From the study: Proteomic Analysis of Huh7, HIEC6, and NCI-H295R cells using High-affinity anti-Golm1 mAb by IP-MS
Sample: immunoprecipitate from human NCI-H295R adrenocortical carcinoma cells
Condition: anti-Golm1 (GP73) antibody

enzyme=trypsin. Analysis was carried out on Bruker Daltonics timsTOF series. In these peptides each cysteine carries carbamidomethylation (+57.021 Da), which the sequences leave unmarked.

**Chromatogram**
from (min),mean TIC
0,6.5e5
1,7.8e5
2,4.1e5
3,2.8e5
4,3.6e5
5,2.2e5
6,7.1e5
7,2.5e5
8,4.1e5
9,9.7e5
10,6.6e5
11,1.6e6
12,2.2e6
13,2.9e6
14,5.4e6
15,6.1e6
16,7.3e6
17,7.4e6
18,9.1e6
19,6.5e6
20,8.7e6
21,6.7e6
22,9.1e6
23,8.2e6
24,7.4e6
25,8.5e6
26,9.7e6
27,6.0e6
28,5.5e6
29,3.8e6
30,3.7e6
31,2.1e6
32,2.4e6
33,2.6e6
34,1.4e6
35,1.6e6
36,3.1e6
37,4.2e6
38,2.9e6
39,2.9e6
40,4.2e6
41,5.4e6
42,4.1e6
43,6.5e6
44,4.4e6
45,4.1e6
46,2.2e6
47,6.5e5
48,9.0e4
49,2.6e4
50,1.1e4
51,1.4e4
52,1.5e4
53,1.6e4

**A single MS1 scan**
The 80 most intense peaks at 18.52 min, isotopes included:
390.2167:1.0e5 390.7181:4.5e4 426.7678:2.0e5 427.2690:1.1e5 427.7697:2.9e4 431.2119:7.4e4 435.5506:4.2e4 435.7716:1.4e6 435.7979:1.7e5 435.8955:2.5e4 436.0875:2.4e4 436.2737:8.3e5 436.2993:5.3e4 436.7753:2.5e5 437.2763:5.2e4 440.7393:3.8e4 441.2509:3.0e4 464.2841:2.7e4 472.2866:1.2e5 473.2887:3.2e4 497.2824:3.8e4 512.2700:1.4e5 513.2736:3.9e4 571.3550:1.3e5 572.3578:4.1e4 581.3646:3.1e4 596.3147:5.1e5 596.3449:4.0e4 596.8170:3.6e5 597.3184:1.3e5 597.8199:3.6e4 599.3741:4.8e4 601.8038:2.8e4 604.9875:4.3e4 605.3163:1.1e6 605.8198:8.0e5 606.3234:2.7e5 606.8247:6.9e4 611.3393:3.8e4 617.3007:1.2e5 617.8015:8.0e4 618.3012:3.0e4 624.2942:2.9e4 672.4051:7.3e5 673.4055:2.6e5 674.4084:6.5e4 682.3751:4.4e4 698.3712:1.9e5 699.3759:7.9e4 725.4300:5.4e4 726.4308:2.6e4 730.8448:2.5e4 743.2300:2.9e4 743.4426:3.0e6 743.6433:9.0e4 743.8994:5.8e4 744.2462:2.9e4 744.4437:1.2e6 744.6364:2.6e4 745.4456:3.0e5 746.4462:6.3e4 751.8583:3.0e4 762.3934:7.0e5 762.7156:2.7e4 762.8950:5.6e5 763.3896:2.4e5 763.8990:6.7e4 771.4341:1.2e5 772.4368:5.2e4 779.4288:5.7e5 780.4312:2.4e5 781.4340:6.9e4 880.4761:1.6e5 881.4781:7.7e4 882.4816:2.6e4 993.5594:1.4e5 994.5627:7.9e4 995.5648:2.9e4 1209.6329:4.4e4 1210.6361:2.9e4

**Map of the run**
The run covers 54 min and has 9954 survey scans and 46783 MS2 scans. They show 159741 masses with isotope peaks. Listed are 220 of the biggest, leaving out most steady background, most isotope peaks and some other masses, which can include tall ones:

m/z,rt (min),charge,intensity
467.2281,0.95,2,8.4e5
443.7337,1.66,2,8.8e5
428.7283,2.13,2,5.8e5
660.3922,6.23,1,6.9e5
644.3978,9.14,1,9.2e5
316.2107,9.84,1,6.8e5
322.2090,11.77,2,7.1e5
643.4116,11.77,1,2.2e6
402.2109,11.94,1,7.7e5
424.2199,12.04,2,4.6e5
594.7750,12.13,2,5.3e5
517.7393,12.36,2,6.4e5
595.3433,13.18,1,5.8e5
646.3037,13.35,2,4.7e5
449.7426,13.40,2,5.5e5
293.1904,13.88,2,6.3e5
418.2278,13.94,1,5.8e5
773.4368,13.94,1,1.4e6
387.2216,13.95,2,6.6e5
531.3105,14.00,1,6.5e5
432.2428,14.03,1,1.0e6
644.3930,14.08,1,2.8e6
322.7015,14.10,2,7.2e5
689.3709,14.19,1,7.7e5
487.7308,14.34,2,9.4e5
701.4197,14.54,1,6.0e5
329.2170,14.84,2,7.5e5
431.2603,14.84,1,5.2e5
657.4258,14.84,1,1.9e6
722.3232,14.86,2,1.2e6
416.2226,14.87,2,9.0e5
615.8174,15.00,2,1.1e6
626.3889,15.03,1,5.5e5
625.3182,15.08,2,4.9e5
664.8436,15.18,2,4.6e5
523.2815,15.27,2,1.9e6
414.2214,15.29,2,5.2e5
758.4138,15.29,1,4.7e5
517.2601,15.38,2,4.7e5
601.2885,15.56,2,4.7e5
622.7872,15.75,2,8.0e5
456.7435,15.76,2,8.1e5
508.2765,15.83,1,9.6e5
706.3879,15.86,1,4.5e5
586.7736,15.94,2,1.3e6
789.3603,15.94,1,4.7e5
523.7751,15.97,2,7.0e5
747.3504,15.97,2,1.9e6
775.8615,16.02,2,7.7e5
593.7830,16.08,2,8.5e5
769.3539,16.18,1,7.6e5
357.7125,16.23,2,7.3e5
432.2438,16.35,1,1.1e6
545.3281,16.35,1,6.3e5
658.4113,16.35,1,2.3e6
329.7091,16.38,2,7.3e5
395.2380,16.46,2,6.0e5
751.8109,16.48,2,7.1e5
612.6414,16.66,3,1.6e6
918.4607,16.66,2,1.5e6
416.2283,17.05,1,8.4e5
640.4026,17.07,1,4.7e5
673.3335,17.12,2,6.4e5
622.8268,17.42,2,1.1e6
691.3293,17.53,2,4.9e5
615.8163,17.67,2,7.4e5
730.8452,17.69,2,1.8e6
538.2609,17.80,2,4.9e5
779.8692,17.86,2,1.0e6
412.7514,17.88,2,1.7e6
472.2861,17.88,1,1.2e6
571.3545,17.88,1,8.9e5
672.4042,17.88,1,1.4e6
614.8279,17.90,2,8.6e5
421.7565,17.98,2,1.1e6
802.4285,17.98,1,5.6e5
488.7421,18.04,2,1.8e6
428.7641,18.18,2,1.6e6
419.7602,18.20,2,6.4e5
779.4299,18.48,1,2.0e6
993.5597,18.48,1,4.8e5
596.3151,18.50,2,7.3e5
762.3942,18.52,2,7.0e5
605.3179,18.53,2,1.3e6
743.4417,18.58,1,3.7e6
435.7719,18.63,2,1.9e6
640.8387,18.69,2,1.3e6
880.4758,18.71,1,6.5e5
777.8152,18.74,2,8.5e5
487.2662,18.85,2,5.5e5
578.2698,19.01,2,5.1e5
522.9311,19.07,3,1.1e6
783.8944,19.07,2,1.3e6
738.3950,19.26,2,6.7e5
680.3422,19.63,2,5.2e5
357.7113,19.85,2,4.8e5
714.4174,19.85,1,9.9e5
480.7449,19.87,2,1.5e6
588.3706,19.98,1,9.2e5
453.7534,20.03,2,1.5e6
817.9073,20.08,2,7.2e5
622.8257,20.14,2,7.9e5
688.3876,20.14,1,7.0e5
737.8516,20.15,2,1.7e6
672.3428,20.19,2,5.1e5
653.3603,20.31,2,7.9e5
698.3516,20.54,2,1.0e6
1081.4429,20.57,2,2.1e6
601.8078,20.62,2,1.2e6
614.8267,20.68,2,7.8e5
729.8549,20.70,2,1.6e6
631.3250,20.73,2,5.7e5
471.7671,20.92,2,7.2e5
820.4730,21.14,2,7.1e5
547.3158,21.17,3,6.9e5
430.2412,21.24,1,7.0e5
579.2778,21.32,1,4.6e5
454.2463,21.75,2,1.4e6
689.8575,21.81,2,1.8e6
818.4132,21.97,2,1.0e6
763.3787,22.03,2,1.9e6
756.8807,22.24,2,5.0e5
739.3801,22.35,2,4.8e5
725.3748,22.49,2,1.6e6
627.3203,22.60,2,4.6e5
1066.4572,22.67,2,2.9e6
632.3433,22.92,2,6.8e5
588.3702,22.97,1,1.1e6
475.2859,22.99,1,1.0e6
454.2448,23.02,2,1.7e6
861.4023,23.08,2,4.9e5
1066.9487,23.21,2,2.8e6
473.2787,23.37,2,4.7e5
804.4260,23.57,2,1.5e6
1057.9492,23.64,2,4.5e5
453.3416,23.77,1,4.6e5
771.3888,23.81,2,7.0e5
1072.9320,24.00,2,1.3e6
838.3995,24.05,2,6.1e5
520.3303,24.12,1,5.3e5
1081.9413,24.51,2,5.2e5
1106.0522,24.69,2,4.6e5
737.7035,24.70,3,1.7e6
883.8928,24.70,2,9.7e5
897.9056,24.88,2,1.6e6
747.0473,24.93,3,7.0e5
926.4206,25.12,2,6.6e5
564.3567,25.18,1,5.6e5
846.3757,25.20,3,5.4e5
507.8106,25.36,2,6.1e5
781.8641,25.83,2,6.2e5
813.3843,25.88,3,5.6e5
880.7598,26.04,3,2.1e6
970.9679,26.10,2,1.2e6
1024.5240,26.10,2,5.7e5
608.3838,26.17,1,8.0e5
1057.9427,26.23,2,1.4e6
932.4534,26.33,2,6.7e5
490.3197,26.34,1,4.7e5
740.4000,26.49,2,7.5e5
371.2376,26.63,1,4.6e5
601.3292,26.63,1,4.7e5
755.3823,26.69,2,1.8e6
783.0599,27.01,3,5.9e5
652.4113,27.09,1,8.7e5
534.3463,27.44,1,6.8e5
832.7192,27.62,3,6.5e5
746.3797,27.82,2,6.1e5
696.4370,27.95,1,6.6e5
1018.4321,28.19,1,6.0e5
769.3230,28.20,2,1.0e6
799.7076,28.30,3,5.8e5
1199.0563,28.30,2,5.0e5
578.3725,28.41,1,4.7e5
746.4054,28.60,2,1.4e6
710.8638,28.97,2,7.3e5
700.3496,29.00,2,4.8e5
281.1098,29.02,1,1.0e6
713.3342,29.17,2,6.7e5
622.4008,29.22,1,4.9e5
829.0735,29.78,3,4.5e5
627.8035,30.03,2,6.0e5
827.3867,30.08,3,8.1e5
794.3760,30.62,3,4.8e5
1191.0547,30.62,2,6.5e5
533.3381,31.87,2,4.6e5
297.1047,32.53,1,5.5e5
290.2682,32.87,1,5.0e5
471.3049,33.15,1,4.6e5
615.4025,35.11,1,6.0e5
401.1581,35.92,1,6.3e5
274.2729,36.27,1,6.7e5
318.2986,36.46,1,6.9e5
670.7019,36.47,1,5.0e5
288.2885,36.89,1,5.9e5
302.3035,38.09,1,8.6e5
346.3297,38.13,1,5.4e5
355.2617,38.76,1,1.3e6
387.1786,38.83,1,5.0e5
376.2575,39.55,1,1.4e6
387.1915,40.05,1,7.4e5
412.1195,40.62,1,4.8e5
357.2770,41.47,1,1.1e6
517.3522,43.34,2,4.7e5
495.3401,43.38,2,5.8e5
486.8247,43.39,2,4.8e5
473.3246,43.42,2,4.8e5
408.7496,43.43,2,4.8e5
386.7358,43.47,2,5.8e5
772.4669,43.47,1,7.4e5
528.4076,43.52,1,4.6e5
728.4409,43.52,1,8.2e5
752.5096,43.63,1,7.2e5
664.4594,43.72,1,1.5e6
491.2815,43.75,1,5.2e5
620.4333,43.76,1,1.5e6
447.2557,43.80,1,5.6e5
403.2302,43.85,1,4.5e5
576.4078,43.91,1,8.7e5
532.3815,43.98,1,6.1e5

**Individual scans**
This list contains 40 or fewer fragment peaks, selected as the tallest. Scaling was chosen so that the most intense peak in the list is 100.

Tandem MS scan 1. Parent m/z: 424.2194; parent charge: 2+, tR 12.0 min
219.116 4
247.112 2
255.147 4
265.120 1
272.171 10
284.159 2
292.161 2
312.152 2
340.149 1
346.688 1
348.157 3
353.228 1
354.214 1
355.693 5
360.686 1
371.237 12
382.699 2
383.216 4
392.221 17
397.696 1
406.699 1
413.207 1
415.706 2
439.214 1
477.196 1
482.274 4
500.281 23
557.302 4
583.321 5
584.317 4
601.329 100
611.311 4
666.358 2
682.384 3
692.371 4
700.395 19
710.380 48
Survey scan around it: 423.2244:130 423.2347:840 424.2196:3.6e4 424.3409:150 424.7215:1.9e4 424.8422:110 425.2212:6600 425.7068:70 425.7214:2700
Ion assignments: 500.28 [y4]; 392.22 [prec-CH4SO++]; 371.24 [y3]; 272.17 [y2]; 255.15 [y2-NH3]; 482.27 [y4-H2O]; 348.16 [b3]; 415.71 [prec-NH3++]; 284.16 [b3-CH4SO]; 354.21 [y3-NH3]; 353.23 [y3-H2O]; 477.20 [b4]
Top candidate: SM[Oxidation]LEVPR
Estimated probability: 0.70
Runners-up: M[Oxidation]SLEVPR 0.25
These differ by one swap of neighbours.

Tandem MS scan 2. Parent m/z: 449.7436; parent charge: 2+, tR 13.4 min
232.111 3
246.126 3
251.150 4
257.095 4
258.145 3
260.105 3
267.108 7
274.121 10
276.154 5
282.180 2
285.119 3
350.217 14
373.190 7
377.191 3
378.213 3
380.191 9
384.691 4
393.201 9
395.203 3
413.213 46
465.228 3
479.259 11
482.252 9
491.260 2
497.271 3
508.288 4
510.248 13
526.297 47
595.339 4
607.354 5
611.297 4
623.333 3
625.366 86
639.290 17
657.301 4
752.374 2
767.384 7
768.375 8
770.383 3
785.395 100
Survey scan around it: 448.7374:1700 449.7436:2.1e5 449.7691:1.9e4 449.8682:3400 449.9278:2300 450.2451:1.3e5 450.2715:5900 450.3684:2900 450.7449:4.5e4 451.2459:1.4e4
Ion assignments: 785.40 [y6]; 625.37 [y5]; 526.30 [y4]; 413.21 [y3]; 350.22 [int VLH]; 510.25 [int CVLH]; 479.26 [int VLHE]; 274.12 [b2]; 393.20 [y6++]; 380.19 [int LHE]; 768.38 [y6-NH3]; 267.11 [int HE]; 767.38 [y6-H2O]; 373.19 [b3]; 276.15 [y2]; 607.35 [y5-H2O]; 384.69 [y6-NH3++]; 508.29 [y4-H2O]; 251.15 [int LH]; 595.34 [a5]; 395.20 [y3-H2O]; 258.15 [y2-H2O]; 246.13 [a2]; 623.33 [b5]; 232.11 [int CV-CO]; 260.11 [int CV]; 752.37 [b6]
Top candidate: LCVLHEK
Estimated probability: 0.99
Runners-up: none

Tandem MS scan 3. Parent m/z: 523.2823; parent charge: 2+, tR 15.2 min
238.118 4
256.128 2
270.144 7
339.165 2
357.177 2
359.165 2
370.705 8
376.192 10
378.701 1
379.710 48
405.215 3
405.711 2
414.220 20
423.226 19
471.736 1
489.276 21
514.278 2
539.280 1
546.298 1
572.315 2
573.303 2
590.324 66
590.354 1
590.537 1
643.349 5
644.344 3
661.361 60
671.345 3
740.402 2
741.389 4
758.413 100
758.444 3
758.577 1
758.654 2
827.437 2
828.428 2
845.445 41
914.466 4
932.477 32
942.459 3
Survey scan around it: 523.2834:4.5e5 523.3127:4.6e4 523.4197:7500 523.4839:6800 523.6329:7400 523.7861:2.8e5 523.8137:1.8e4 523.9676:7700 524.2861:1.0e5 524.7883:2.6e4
Ion assignments: 758.41 [y7]; 590.32 [y5]; 661.36 [y6]; 379.71 [y7++]; 845.45 [y8]; 932.48 [y9]; 489.28 [y4]; 414.22 [y8-H2O++]; 423.23 [y8++]; 376.19 [y3]; 370.71 [y7-H2O++]; 270.14 [b3-H2O]; 643.35 [y6-H2O]; 238.12 [int SPA-H2O]; 914.47 [y9-H2O]; 741.39 [y7-NH3]; 740.40 [y7-H2O]; 572.32 [y5-H2O]; 573.30 [y5-NH3]; 827.44 [y8-H2O]; 359.17 [y3-NH3]; 357.18 [int SPAT]; 514.28 [prec-H2O++]; 256.13 [int SPA]; 539.28 [b6-H2O]
Top candidate: LSSPATLNSR
Estimated probability: 0.99
Runners-up: none

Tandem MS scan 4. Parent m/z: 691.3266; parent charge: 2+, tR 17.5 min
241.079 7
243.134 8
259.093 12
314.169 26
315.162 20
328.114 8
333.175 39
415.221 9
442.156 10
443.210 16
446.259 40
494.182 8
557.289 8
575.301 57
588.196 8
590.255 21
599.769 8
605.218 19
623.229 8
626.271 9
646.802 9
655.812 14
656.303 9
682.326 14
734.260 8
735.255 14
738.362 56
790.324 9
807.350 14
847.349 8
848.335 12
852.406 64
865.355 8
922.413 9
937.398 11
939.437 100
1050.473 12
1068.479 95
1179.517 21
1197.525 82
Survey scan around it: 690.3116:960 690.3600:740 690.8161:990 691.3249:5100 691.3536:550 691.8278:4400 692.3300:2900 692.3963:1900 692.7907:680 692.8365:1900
Ion assignments: 939.44 [y8]; 1068.48 [y9]; 1197.53 [y10]; 852.41 [y7]; 575.30 [y5]; 738.36 [y6]; 446.26 [y4]; 333.18 [y3]; 314.17 [b3]; 1179.52 [y10-H2O]; 590.26 [y10-H2O++]; 315.16 [y3-H2O]; 443.21 [b4]; 682.33 [prec-H2O++]; 655.81 [y11++]; 807.35 [b7]; 259.09 [int EE]; 1050.47 [y9-H2O]; 626.27 [b6-H2O]; 646.80 [y11-H2O++]; 790.32 [b7-NH3]; 922.41 [y8-NH3]; 243.13 [int LE]; 557.29 [y5-H2O]; 241.08 [int EE-H2O]
Top candidate: ALEESNYELEGK
Estimated probability: 0.99
Runners-up: none

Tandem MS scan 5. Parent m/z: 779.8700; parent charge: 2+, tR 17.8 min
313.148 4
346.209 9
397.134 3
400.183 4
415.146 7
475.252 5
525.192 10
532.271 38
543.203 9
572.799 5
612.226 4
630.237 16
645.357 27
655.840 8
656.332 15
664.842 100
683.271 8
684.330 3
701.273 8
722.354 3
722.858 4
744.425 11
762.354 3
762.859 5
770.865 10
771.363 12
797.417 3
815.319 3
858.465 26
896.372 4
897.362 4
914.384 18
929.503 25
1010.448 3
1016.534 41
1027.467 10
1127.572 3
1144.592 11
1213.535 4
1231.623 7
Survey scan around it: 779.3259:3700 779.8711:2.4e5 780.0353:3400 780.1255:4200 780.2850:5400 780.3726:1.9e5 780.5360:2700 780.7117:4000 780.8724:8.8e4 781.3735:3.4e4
Ion assignments: 664.84 [y13++]; 1016.53 [y10]; 532.27 [y5]; 645.36 [y6]; 858.47 [y8]; 929.50 [y9]; 914.38 [b9]; 630.24 [b6]; 656.33 [y13-NH3++]; 771.36 [prec-NH3++]; 1144.59 [y11]; 744.43 [y7]; 525.19 [b5-H2O]; 1027.47 [b10]; 770.87 [prec-H2O++]; 346.21 [y3]; 543.20 [b5]; 655.84 [y13-H2O++]; 701.27 [b7]; 1231.62 [y12]; 415.15 [b4]; 572.80 [y11++]; 475.25 [y4]; 313.15 [int PSQ]; 722.86 [y14++ iso1]; 612.23 [b6-H2O]; 896.37 [b9-H2O]; 897.36 [b9-NH3]; 400.18 [int PSQS]; 1213.54 [b12]; 722.35 [y14++]; 1010.45 [b10-NH3]; 815.32 [b8]; 397.13 [b4-H2O]; 1127.57 [y11-NH3]
Top candidate: DDPSQSANVLGEAQK
Estimated probability: 0.99
Runners-up: none

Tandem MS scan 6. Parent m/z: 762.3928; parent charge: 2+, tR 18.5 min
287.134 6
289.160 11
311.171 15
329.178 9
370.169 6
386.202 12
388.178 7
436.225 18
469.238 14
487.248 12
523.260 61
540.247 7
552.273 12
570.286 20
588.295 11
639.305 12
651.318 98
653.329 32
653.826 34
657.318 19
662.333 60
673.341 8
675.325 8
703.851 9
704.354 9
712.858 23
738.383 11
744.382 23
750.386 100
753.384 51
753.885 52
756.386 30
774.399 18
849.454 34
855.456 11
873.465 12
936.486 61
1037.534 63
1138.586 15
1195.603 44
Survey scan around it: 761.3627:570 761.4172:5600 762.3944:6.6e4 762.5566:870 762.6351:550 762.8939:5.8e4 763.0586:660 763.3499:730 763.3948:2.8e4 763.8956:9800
Ion assignments: 750.39 [y6]; 651.32 [y5]; 1037.53 [y9]; 523.26 [y4]; 936.49 [y8]; 662.33 [y12++]; 753.89 [prec-H2O++ iso1]; 753.38 [prec-H2O++]; 1195.60 [y11]; 849.45 [y7]; 653.83 [y12-NH3++]; 653.33 [y12-H2O++]; 756.39 [b8-H2O]; 712.86 [y13++]; 570.29 [b6-H2O]; 657.32 [b7-H2O]; 436.23 [y3]; 774.40 [b8]; 311.17 [b3-H2O]; 1138.59 [y10]; 469.24 [b5-H2O]; 487.25 [b5]; 386.20 [b4]; 873.47 [b9]; 289.16 [y2]; 588.30 [b6]; 855.46 [b9-H2O]; 329.18 [b3]; 704.35 [y13-H2O++ iso1]; 703.85 [y13-H2O++]; 675.33 [b7]; 388.18 [int TQGT]; 287.13 [int TQG]
Top candidate: VTQGTTSVVQSFNR
Estimated probability: 0.99
Runners-up: none

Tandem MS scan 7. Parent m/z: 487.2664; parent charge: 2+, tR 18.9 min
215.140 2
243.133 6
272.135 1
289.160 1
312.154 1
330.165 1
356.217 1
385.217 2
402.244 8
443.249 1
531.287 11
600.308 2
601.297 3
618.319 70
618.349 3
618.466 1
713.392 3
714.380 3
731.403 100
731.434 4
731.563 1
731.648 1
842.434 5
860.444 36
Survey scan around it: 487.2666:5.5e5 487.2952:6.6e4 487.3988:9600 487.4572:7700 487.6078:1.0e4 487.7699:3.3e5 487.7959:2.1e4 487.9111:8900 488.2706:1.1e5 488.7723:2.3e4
Ion assignments: 731.40 [y6]; 618.32 [y5]; 860.44 [y7]; 531.29 [y4]; 402.24 [y3]; 243.13 [b2]; 842.43 [y7-H2O]; 714.38 [y6-NH3]; 713.39 [y6-H2O]; 601.30 [y5-NH3]; 215.14 [a2]; 600.31 [y5-H2O]; 385.22 [y3-NH3]; 289.16 [y2]; 312.15 [int EIS-H2O]; 330.17 [int EIS]; 272.14 [y2-NH3]; 443.25 [b4]; 356.22 [b3]
Top candidate: IEISELNR
Estimated probability: 0.99
Runners-up: none

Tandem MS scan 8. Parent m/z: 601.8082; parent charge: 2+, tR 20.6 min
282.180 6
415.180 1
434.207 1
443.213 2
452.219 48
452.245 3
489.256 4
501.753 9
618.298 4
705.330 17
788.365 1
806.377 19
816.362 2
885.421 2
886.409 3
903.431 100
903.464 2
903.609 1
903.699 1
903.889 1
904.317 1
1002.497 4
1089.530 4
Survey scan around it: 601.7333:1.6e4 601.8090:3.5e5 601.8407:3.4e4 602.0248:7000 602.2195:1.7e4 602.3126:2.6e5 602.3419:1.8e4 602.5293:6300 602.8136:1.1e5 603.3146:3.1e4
Ion assignments: 903.43 [y7]; 452.22 [y7++]; 806.38 [y6]; 705.33 [y5]; 501.75 [y8++]; 282.18 [b3-H2O]; 489.26 [y3]; 1089.53 [y9]; 1002.50 [y8]; 618.30 [y4]; 886.41 [y7-NH3]; 885.42 [y7-H2O]; 443.21 [y7-H2O++]; 788.37 [y6-H2O]; 415.18 [int PTSE]
Top candidate: LSVPTSEWQR
Estimated probability: 0.99
Runners-up: none

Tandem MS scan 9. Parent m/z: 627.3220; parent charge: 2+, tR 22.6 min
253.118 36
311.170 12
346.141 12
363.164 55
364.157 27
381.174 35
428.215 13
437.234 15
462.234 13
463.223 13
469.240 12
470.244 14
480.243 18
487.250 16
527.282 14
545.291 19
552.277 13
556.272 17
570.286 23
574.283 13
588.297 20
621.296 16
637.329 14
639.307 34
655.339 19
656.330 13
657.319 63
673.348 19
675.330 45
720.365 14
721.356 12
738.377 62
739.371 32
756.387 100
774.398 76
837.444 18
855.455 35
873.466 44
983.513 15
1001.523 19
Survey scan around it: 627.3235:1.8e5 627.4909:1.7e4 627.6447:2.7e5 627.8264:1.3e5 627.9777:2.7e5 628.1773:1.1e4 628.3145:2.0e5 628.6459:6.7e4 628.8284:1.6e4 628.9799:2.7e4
Against scan 6, the neutral mass is about 270.14 Da lighter. Shared peaks include that scan's b5, b6, b7, b8 and b9. Moved by the same mass: that scan's y4 to 253.12 (y2 here), y5 to 381.17 (y3 here), y6 to 480.24 (y4 here).
Ion assignments: 756.39 [b8-H2O]; 774.40 [b8]; 657.32 [b7-H2O]; 363.16 [y3-H2O]; 675.33 [b7]; 873.47 [b9]; 253.12 [y2]; 855.46 [b9-H2O]; 381.17 [y3]; 570.29 [b6-H2O]; 588.30 [b6]; 1001.52 [b10]; 480.24 [y4]; 487.25 [b5]; 983.51 [b10-H2O]; 462.23 [y4-H2O]; 469.24 [b5-H2O]; 311.17 [b3-H2O]
Top candidate: VTQGTTSVVQSF
Estimated probability: 0.99
Runners-up: none

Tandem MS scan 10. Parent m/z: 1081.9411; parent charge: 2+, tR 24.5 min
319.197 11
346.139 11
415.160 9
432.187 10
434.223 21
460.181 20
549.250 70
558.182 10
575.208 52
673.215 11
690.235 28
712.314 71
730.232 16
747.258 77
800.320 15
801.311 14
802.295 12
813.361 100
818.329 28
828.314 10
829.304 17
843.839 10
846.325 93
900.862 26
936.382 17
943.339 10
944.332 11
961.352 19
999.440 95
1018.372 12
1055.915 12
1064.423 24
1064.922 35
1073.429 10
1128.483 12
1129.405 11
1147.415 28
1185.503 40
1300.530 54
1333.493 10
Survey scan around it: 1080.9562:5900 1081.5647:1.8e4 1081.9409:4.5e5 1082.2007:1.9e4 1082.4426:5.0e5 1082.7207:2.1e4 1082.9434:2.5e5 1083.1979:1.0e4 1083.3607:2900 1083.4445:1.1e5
Ion assignments: 813.36 [y7]; 999.44 [y8]; 846.33 [b8-NH3]; 747.26 [b7-NH3]; 712.31 [y6]; 549.25 [y5]; 1300.53 [y11]; 575.21 [b5-NH3]; 1185.50 [y10]; 1147.42 [b11-NH3]; 690.24 [b6-NH3]; 900.86 [y16++]; 434.22 [y4]; 460.18 [b4-NH3]; 961.35 [b9-NH3]; 936.38 [y17++]; 1018.37 [b10-NH3]; 1128.48 [y9]; 346.14 [b3-NH3]; 319.20 [y3]; 1073.43 [prec-NH3++]; 843.84 [y15++]; 1333.49 [b12-NH3]
Top candidate: QYANDN[Deamidated]GVDGEWTYDDATK
Estimated probability: 0.95
Runners-up: none

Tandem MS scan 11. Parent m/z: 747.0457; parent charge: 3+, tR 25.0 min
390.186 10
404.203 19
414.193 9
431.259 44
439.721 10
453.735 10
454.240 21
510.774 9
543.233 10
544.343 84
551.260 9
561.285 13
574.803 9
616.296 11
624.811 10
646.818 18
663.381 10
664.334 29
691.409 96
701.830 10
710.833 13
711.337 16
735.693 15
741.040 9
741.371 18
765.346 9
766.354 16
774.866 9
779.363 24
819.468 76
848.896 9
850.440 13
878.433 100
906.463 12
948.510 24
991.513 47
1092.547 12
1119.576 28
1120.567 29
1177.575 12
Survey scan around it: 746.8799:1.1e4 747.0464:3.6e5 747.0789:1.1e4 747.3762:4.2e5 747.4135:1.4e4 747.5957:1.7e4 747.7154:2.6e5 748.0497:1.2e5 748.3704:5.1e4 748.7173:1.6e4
Ion assignments: 664.33 [b6]; 404.20 [b7++]; 741.37 [prec-NH3+++]; 906.46 [b8]; 663.38 [y6]; 453.74 [b8++]; 551.26 [b5]; 574.80 [b10++]; 741.04 [prec-H2O+++]
Top candidate: LGEHNIE[Methyl]VLEGNEQFINAAK
Estimated probability: 0.40
Runners-up: none

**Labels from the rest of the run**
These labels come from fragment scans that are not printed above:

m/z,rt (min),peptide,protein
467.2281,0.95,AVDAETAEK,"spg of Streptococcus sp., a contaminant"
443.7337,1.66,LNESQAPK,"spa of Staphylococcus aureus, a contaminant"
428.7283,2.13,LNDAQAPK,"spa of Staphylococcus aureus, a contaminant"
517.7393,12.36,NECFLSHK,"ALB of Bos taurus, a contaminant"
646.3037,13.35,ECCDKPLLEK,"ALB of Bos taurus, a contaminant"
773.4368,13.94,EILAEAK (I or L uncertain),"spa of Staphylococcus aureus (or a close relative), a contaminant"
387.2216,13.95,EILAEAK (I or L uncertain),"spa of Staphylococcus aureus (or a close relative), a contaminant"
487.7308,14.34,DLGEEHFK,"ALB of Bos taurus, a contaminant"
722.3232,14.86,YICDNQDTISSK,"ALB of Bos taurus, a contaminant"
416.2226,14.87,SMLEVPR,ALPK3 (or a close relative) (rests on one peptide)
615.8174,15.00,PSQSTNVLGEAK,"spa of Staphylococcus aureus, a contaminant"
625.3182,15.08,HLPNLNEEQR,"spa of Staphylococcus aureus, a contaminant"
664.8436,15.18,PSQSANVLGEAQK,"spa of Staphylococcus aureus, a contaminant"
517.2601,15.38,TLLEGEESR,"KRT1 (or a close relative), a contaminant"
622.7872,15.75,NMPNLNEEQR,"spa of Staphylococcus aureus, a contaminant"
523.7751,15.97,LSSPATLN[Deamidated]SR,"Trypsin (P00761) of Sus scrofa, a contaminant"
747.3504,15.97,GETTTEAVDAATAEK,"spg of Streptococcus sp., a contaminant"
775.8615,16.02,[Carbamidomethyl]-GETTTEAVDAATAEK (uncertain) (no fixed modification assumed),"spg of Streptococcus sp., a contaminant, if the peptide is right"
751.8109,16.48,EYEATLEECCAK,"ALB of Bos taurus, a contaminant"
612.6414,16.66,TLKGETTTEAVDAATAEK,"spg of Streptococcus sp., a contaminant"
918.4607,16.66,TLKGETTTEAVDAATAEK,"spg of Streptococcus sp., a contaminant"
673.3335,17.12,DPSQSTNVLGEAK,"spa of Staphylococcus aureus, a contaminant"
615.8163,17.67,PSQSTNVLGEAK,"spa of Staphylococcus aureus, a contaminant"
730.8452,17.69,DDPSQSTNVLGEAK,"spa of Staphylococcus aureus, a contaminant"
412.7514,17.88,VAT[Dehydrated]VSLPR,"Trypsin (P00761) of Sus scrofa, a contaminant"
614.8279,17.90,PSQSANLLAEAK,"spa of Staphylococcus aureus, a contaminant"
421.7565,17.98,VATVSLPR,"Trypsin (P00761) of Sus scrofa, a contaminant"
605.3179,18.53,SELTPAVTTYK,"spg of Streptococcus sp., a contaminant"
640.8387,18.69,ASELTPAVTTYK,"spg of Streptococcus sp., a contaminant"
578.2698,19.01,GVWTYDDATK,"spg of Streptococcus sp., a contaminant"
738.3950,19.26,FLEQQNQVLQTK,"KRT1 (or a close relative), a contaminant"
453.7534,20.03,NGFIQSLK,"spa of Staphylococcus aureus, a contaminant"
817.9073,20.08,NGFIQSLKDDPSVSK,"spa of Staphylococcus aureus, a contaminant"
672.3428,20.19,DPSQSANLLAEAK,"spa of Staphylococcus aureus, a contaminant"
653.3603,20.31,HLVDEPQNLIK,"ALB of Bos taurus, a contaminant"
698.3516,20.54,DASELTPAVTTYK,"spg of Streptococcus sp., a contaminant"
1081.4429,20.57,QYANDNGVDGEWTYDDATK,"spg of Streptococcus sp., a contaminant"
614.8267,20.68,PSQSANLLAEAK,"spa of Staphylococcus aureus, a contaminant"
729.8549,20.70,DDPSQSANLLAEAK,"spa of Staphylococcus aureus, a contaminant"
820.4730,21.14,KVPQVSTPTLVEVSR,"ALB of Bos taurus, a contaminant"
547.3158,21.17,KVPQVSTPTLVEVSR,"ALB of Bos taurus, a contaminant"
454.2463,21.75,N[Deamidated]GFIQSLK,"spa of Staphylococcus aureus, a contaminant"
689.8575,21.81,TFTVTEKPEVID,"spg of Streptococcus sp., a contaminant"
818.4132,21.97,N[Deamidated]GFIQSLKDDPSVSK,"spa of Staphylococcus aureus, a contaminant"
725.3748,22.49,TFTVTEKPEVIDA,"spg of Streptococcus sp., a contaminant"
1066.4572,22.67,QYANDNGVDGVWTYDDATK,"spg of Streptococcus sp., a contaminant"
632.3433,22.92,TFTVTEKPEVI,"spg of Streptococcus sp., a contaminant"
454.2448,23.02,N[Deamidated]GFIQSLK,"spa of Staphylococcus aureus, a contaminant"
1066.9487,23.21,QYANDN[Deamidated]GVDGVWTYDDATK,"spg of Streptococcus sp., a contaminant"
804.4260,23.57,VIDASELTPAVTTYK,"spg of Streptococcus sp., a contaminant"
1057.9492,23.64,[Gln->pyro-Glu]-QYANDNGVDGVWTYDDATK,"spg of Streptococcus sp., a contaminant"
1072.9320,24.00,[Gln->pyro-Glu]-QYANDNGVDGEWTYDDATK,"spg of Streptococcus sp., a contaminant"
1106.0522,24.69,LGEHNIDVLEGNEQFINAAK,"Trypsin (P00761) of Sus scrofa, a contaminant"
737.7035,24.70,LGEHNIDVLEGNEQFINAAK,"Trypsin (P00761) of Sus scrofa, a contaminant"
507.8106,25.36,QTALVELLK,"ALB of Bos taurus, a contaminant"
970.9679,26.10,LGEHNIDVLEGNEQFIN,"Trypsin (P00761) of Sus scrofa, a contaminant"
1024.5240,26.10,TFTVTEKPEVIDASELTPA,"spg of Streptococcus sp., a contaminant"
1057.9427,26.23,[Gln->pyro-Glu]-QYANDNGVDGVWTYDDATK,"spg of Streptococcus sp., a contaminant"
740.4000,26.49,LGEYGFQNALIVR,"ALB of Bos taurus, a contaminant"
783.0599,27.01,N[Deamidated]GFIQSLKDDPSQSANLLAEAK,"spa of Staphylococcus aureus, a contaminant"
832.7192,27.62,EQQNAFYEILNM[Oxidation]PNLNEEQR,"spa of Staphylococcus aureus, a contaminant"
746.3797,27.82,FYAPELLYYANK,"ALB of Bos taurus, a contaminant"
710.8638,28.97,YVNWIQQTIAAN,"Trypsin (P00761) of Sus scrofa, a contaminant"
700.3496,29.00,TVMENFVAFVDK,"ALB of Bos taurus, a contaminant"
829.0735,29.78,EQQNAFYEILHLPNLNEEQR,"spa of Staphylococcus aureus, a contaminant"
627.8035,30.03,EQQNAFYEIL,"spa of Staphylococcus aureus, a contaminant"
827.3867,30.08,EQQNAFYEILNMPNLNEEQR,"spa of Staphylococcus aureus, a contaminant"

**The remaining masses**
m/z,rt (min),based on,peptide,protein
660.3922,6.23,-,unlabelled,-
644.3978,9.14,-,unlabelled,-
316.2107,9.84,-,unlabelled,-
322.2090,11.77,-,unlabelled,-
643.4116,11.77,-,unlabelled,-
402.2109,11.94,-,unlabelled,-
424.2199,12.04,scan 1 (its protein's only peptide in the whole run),SM[Oxidation]LEVPR (uncertain),"ALPK3 (or a close relative), if the peptide is right (rests on one peptide)"
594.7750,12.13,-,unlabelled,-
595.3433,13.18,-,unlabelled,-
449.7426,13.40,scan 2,LCVLHEK,"ALB of Bos taurus, a contaminant"
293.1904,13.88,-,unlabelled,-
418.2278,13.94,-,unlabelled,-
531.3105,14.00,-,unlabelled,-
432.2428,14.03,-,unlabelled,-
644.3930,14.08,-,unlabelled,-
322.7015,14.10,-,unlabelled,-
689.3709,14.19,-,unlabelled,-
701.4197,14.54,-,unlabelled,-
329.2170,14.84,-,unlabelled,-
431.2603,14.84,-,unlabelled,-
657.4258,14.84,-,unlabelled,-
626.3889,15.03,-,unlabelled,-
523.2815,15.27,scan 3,LSSPATLNSR,"Trypsin (P00761) of Sus scrofa, a contaminant"
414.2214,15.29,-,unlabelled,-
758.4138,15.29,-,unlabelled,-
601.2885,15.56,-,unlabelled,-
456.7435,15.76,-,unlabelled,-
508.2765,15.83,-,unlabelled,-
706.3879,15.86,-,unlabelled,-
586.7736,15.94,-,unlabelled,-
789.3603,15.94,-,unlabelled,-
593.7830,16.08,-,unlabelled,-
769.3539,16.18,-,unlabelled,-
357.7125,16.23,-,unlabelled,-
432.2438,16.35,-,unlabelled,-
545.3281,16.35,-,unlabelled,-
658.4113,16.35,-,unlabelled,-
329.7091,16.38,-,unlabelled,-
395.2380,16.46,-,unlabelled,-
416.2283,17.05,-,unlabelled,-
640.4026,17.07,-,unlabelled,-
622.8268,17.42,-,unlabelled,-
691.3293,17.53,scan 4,ALEESNYELEGK,"KRT10 (or a close relative), a contaminant"
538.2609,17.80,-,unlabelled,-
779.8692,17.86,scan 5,DDPSQSANVLGEAQK,"spa of Staphylococcus aureus, a contaminant"
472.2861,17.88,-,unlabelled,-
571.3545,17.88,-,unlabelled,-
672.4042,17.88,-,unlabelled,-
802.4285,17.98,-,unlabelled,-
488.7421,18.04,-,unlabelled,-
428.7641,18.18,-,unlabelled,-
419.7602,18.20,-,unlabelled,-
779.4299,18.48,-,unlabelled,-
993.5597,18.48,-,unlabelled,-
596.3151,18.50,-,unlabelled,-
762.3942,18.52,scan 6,VTQGTTSVVQSFNR,-
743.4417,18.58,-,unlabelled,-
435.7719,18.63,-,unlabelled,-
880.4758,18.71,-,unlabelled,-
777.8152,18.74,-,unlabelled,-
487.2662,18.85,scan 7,IEISELNR,"KRT1 (or a close relative), a contaminant"
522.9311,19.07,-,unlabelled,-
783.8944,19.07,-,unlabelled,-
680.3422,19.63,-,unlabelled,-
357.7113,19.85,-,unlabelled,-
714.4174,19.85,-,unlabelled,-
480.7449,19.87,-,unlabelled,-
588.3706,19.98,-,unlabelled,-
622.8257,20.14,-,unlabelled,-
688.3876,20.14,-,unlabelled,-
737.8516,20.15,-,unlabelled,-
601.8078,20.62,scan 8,LSVPTSEWQR,-
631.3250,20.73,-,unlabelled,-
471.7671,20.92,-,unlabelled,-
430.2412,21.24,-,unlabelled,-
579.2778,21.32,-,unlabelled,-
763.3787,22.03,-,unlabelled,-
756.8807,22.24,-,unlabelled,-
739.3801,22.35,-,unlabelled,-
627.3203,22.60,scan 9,VTQGTTSVVQSF,-
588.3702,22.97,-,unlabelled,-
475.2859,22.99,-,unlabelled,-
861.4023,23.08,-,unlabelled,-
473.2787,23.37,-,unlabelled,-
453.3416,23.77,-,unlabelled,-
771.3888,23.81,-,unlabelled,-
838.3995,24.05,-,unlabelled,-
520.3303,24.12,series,"probably a PEG-type polymer or detergent, in a series with steps of C2H4O",-
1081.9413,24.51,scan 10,QYANDN[Deamidated]GVDGEWTYDDATK,"spg of Streptococcus sp., a contaminant"
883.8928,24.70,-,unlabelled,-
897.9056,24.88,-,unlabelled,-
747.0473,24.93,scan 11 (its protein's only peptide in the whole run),LGEHNIE[Methyl]VLEGNEQFINAAK (only a guess),"PRSS1 (or a close relative), if the peptide is right (rests on one peptide)"
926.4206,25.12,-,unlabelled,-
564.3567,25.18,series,"probably a PEG-type polymer or detergent, in a series with steps of C2H4O",-
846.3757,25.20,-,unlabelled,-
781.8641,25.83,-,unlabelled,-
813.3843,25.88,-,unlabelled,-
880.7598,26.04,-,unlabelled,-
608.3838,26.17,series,"probably a PEG-type polymer or detergent, in a series with steps of C2H4O",-
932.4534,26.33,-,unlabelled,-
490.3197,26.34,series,"probably a PEG-type polymer or detergent, in a series with steps of C2H4O",-
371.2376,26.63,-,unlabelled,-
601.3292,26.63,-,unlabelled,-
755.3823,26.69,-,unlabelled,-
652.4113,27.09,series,"probably a PEG-type polymer or detergent, in a series with steps of C2H4O",-
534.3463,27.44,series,"probably a PEG-type polymer or detergent, in a series with steps of C2H4O",-
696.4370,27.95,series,"probably a PEG-type polymer or detergent, in a series with steps of C2H4O",-
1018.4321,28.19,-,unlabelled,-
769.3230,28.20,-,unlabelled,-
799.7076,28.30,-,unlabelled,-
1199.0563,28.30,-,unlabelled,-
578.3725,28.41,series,"probably a PEG-type polymer or detergent, in a series with steps of C2H4O",-
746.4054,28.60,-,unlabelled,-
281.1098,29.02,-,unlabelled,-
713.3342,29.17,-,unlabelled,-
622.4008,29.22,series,"probably a PEG-type polymer or detergent, in a series with steps of C2H4O",-
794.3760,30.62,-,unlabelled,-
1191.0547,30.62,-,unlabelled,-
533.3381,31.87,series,"probably a PEG-type polymer or detergent, in a series with steps of C2H4O",-
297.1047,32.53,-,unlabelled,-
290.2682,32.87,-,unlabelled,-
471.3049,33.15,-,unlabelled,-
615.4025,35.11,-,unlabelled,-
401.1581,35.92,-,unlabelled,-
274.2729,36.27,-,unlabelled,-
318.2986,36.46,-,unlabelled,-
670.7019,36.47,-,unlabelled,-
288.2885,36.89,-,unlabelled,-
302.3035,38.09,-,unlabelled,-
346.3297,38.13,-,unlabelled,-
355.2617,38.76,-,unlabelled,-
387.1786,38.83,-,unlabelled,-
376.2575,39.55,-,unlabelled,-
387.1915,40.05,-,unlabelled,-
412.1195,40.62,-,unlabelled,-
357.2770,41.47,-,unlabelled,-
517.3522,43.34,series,"probably a PEG-type polymer or detergent, in a series with steps of C2H4O",-
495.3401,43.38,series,"probably a PEG-type polymer or detergent, in a series with steps of C2H4O",-
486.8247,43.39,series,"probably a PEG-type polymer or detergent, in a series with steps of C2H4O",-
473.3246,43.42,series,"probably a PEG-type polymer or detergent, in a series with steps of C2H4O",-
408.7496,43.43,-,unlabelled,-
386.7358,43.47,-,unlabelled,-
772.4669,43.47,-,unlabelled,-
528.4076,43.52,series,"probably a PEG-type polymer or detergent, in a series with steps of C2H4O",-
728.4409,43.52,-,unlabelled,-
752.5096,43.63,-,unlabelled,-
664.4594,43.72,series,"probably a PEG-type polymer or detergent, in a series with steps of C2H4O",-
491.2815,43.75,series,"probably a PEG-type polymer or detergent, in a series with steps of C2H4O",-
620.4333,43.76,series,"probably a PEG-type polymer or detergent, in a series with steps of C2H4O",-
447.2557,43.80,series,"probably a PEG-type polymer or detergent, in a series with steps of C2H4O",-
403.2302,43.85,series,"probably a PEG-type polymer or detergent, in a series with steps of C2H4O",-
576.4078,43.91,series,"probably a PEG-type polymer or detergent, in a series with steps of C2H4O",-
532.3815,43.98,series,"probably a PEG-type polymer or detergent, in a series with steps of C2H4O",-

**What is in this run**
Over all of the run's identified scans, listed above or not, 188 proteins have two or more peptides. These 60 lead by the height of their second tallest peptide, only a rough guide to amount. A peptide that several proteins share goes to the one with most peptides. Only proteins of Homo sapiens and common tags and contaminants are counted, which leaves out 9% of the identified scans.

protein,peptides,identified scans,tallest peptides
"Immunoglobulin G-binding protein G (spg, P06654, Streptococcus sp.), a common contaminant",95,940,2.9e6 2.4e6 2.1e6
"Trypsin (P00761, Sus scrofa), a common contaminant",50,316,1.9e6 1.9e6 1.7e6
"Immunoglobulin G-binding protein A (spa, P38507, Staphylococcus aureus), a common contaminant",148,995,1.8e6 1.7e6 1.6e6
"Albumin (ALB, P02769, Bos taurus), a common contaminant",128,706,1.2e6 1.2e6 1.2e6
"Keratin, type II cytoskeletal 1 (KRT1, P04264), a common contaminant",60,234,1.2e6 6.7e5 6.5e5
"Actin, cytoplasmic 1 (ACTB, P60709)",37,289,5.0e5 4.4e5 4.1e5
"Myosin-9 (MYH9, P35579)",151,611,1.0e6 4.1e5 3.0e5
"Keratin, type I cytoskeletal 10 (KRT10, P13645), a common contaminant",46,159,4.9e5 3.7e5 3.5e5
"Keratin, type I cytoskeletal 9 (KRT9, P35527), a common contaminant",47,161,3.8e5 3.5e5 3.3e5
"Keratin, type II cytoskeletal 2 epidermal (KRT2, P35908), a common contaminant",35,92,2.3e5 2.1e5 2.0e5
"Myosin light polypeptide 6 (MYL6, P60660)",14,58,3.3e5 1.9e5 1.8e5
"Vimentin (VIM, P08670)",42,140,1.5e5 1.5e5 1.2e5
"Keratin, type II cytoskeletal 5 (KRT5, P13647), a common contaminant",26,53,8.2e4 7.9e4 7.0e4
"Myosin regulatory light chain 12A (MYL12A, P19105) (or a close relative)",11,36,8.3e4 7.0e4 5.0e4
"Small ribosomal subunit protein uS13 (RPS18, P62269)",10,24,7.6e4 6.8e4 4.4e4
"Keratin, type I cytoskeletal 14 (KRT14, P02533), a common contaminant",26,41,7.0e4 5.9e4 5.9e4
"Myosin-10 (MYH10, P35580)",86,168,1.8e5 5.1e4 4.8e4
"Unconventional myosin-Ic (MYO1C, O00159)",18,21,1.5e5 4.6e4 1.3e4
"Tropomyosin alpha-4 chain (TPM4, P67936)",13,21,8.3e4 4.4e4 2.4e4
"Keratin, type II cytoskeletal 6A (KRT6A, P02538), a common contaminant",22,31,3.9e4 3.8e4 3.8e4
"Golgi membrane protein 1 (GOLM1, Q8NBJ4)",18,34,5.0e4 3.6e4 3.1e4
"Clathrin heavy chain 1 (CLTC, Q00610)",43,62,4.1e4 3.4e4 1.4e4
"Histone H4 (H4C1, P62805)",6,16,4.6e4 3.4e4 2.8e4
"Progranulin (GRN, P28799)",17,37,6.9e4 3.3e4 1.9e4
"Dermcidin (DCD, P81605), a common contaminant",3,6,1.0e5 3.3e4 1.0e4
"Isoform 2 of Tropomyosin alpha-3 chain (TPM3, P06753-2)",7,18,4.2e4 2.9e4 2.0e4
"Stress-70 protein, mitochondrial (HSPA9, P38646)",25,44,3.7e4 2.6e4 2.3e4
"Elongation factor 1-alpha 1 (EEF1A1, P68104) (or a close relative)",9,12,8.4e4 2.4e4 2.1e4
"Histone H2A type 1-A (H2AC1, Q96QV6) (or a close relative)",5,9,8.9e4 2.2e4 1.9e4
"Tropomyosin alpha-3 chain (TPM3, P06753)",6,12,3.8e4 2.1e4 9400
"Histone H2B type 1-D (H2BC5, P58876) (or a close relative)",3,7,7.5e4 2.1e4 1.9e4
"Keratin, type I cytoskeletal 16 (KRT16, P08779), a common contaminant",15,22,3.0e4 1.8e4 1.7e4
"Tubulin alpha-1B chain (TUBA1B, P68363) (or a close relative)",12,21,3.5e4 1.8e4 1.7e4
"Alpha-enolase (ENO1, P06733)",8,14,1.8e4 1.7e4 1.4e4
"Actin, alpha cardiac muscle 1 (ACTC1, P68032) (or a close relative)",7,16,1.9e4 1.6e4 1.3e4
"Myosin-14 (MYH14, Q7Z406)",37,53,6.1e4 1.4e4 1.2e4
"Albumin (ALB, P02768)",24,27,2.2e4 1.4e4 1.4e4
"Heat shock cognate 71 kDa protein (HSPA8, P11142)",17,24,1.5e4 1.4e4 1.1e4
"F-actin-capping protein subunit beta (CAPZB, P47756)",12,16,1.7e4 1.4e4 1.1e4
"Ubiquitin-ribosomal protein eS31 fusion protein (RPS27A, P62979) (or a close relative)",3,6,1.8e4 1.4e4 9100
"Keratin, type II cytoskeletal 6B (KRT6B, P04259), a common contaminant",3,4,1.5e4 1.4e4 1.3e4
"Tubulin beta chain (TUBB, P07437)",17,35,1.5e4 1.3e4 1.2e4
"Unconventional myosin-Id (MYO1D, O94832)",9,11,4.2e4 1.3e4 3900
"ATP synthase F(1) complex subunit alpha, mitochondrial (ATP5F1A, P25705)",13,16,1.3e4 1.2e4 1.2e4
"Calmodulin-1 (CALM1, P0DP23)",8,15,4.6e4 1.2e4 6100
"ATP synthase F(1) complex subunit beta, mitochondrial (ATP5F1B, P06576)",8,12,1.4e4 1.2e4 1.0e4
"GTP-binding nuclear protein Ran (RAN, P62826)",6,7,8.1e4 1.2e4 5600
"Actin-related protein 2/3 complex subunit 4 (ARPC4, P59998)",5,7,1.4e4 1.2e4 6900
"Calmodulin-like protein 5 (CALML5, Q9NZT1), a common contaminant",4,4,1.5e4 1.2e4 3300
"Peptidyl-prolyl cis-trans isomerase A (PPIA, P62937)",4,9,1.0e4 1.0e4 2900
"F-actin-capping protein subunit alpha-2 (CAPZA2, P47755)",5,5,2.0e4 9700 5400
"Actin-related protein 2 (ACTR2, P61160)",8,14,1.1e4 8900 8300
Immunoglobulin kappa light chain (P0DOX7) (or a close relative),6,13,1.5e4 8500 4700
"Kelch-like protein 22 (KLHL22, Q53GT1)",17,19,8200 8200 7700
"Endoplasmic reticulum chaperone BiP (HSPA5, P11021)",10,12,9100 8200 7200
"Lysosome-associated membrane glycoprotein 2 (LAMP2, P13473)",4,9,3.6e4 8200 2800
"ADP/ATP translocase 2 (SLC25A5, P05141)",7,8,8800 8200 7900
"Histone H3.3 (H3-3A, P84243) (or a close relative)",3,5,3.0e4 8200 7000
"Small ribosomal subunit protein eS4, X isoform (RPS4X, P62701)",5,7,1.6e5 8000 1500
"Desmoplakin (DSP, P15924)",29,34,8200 7900 6900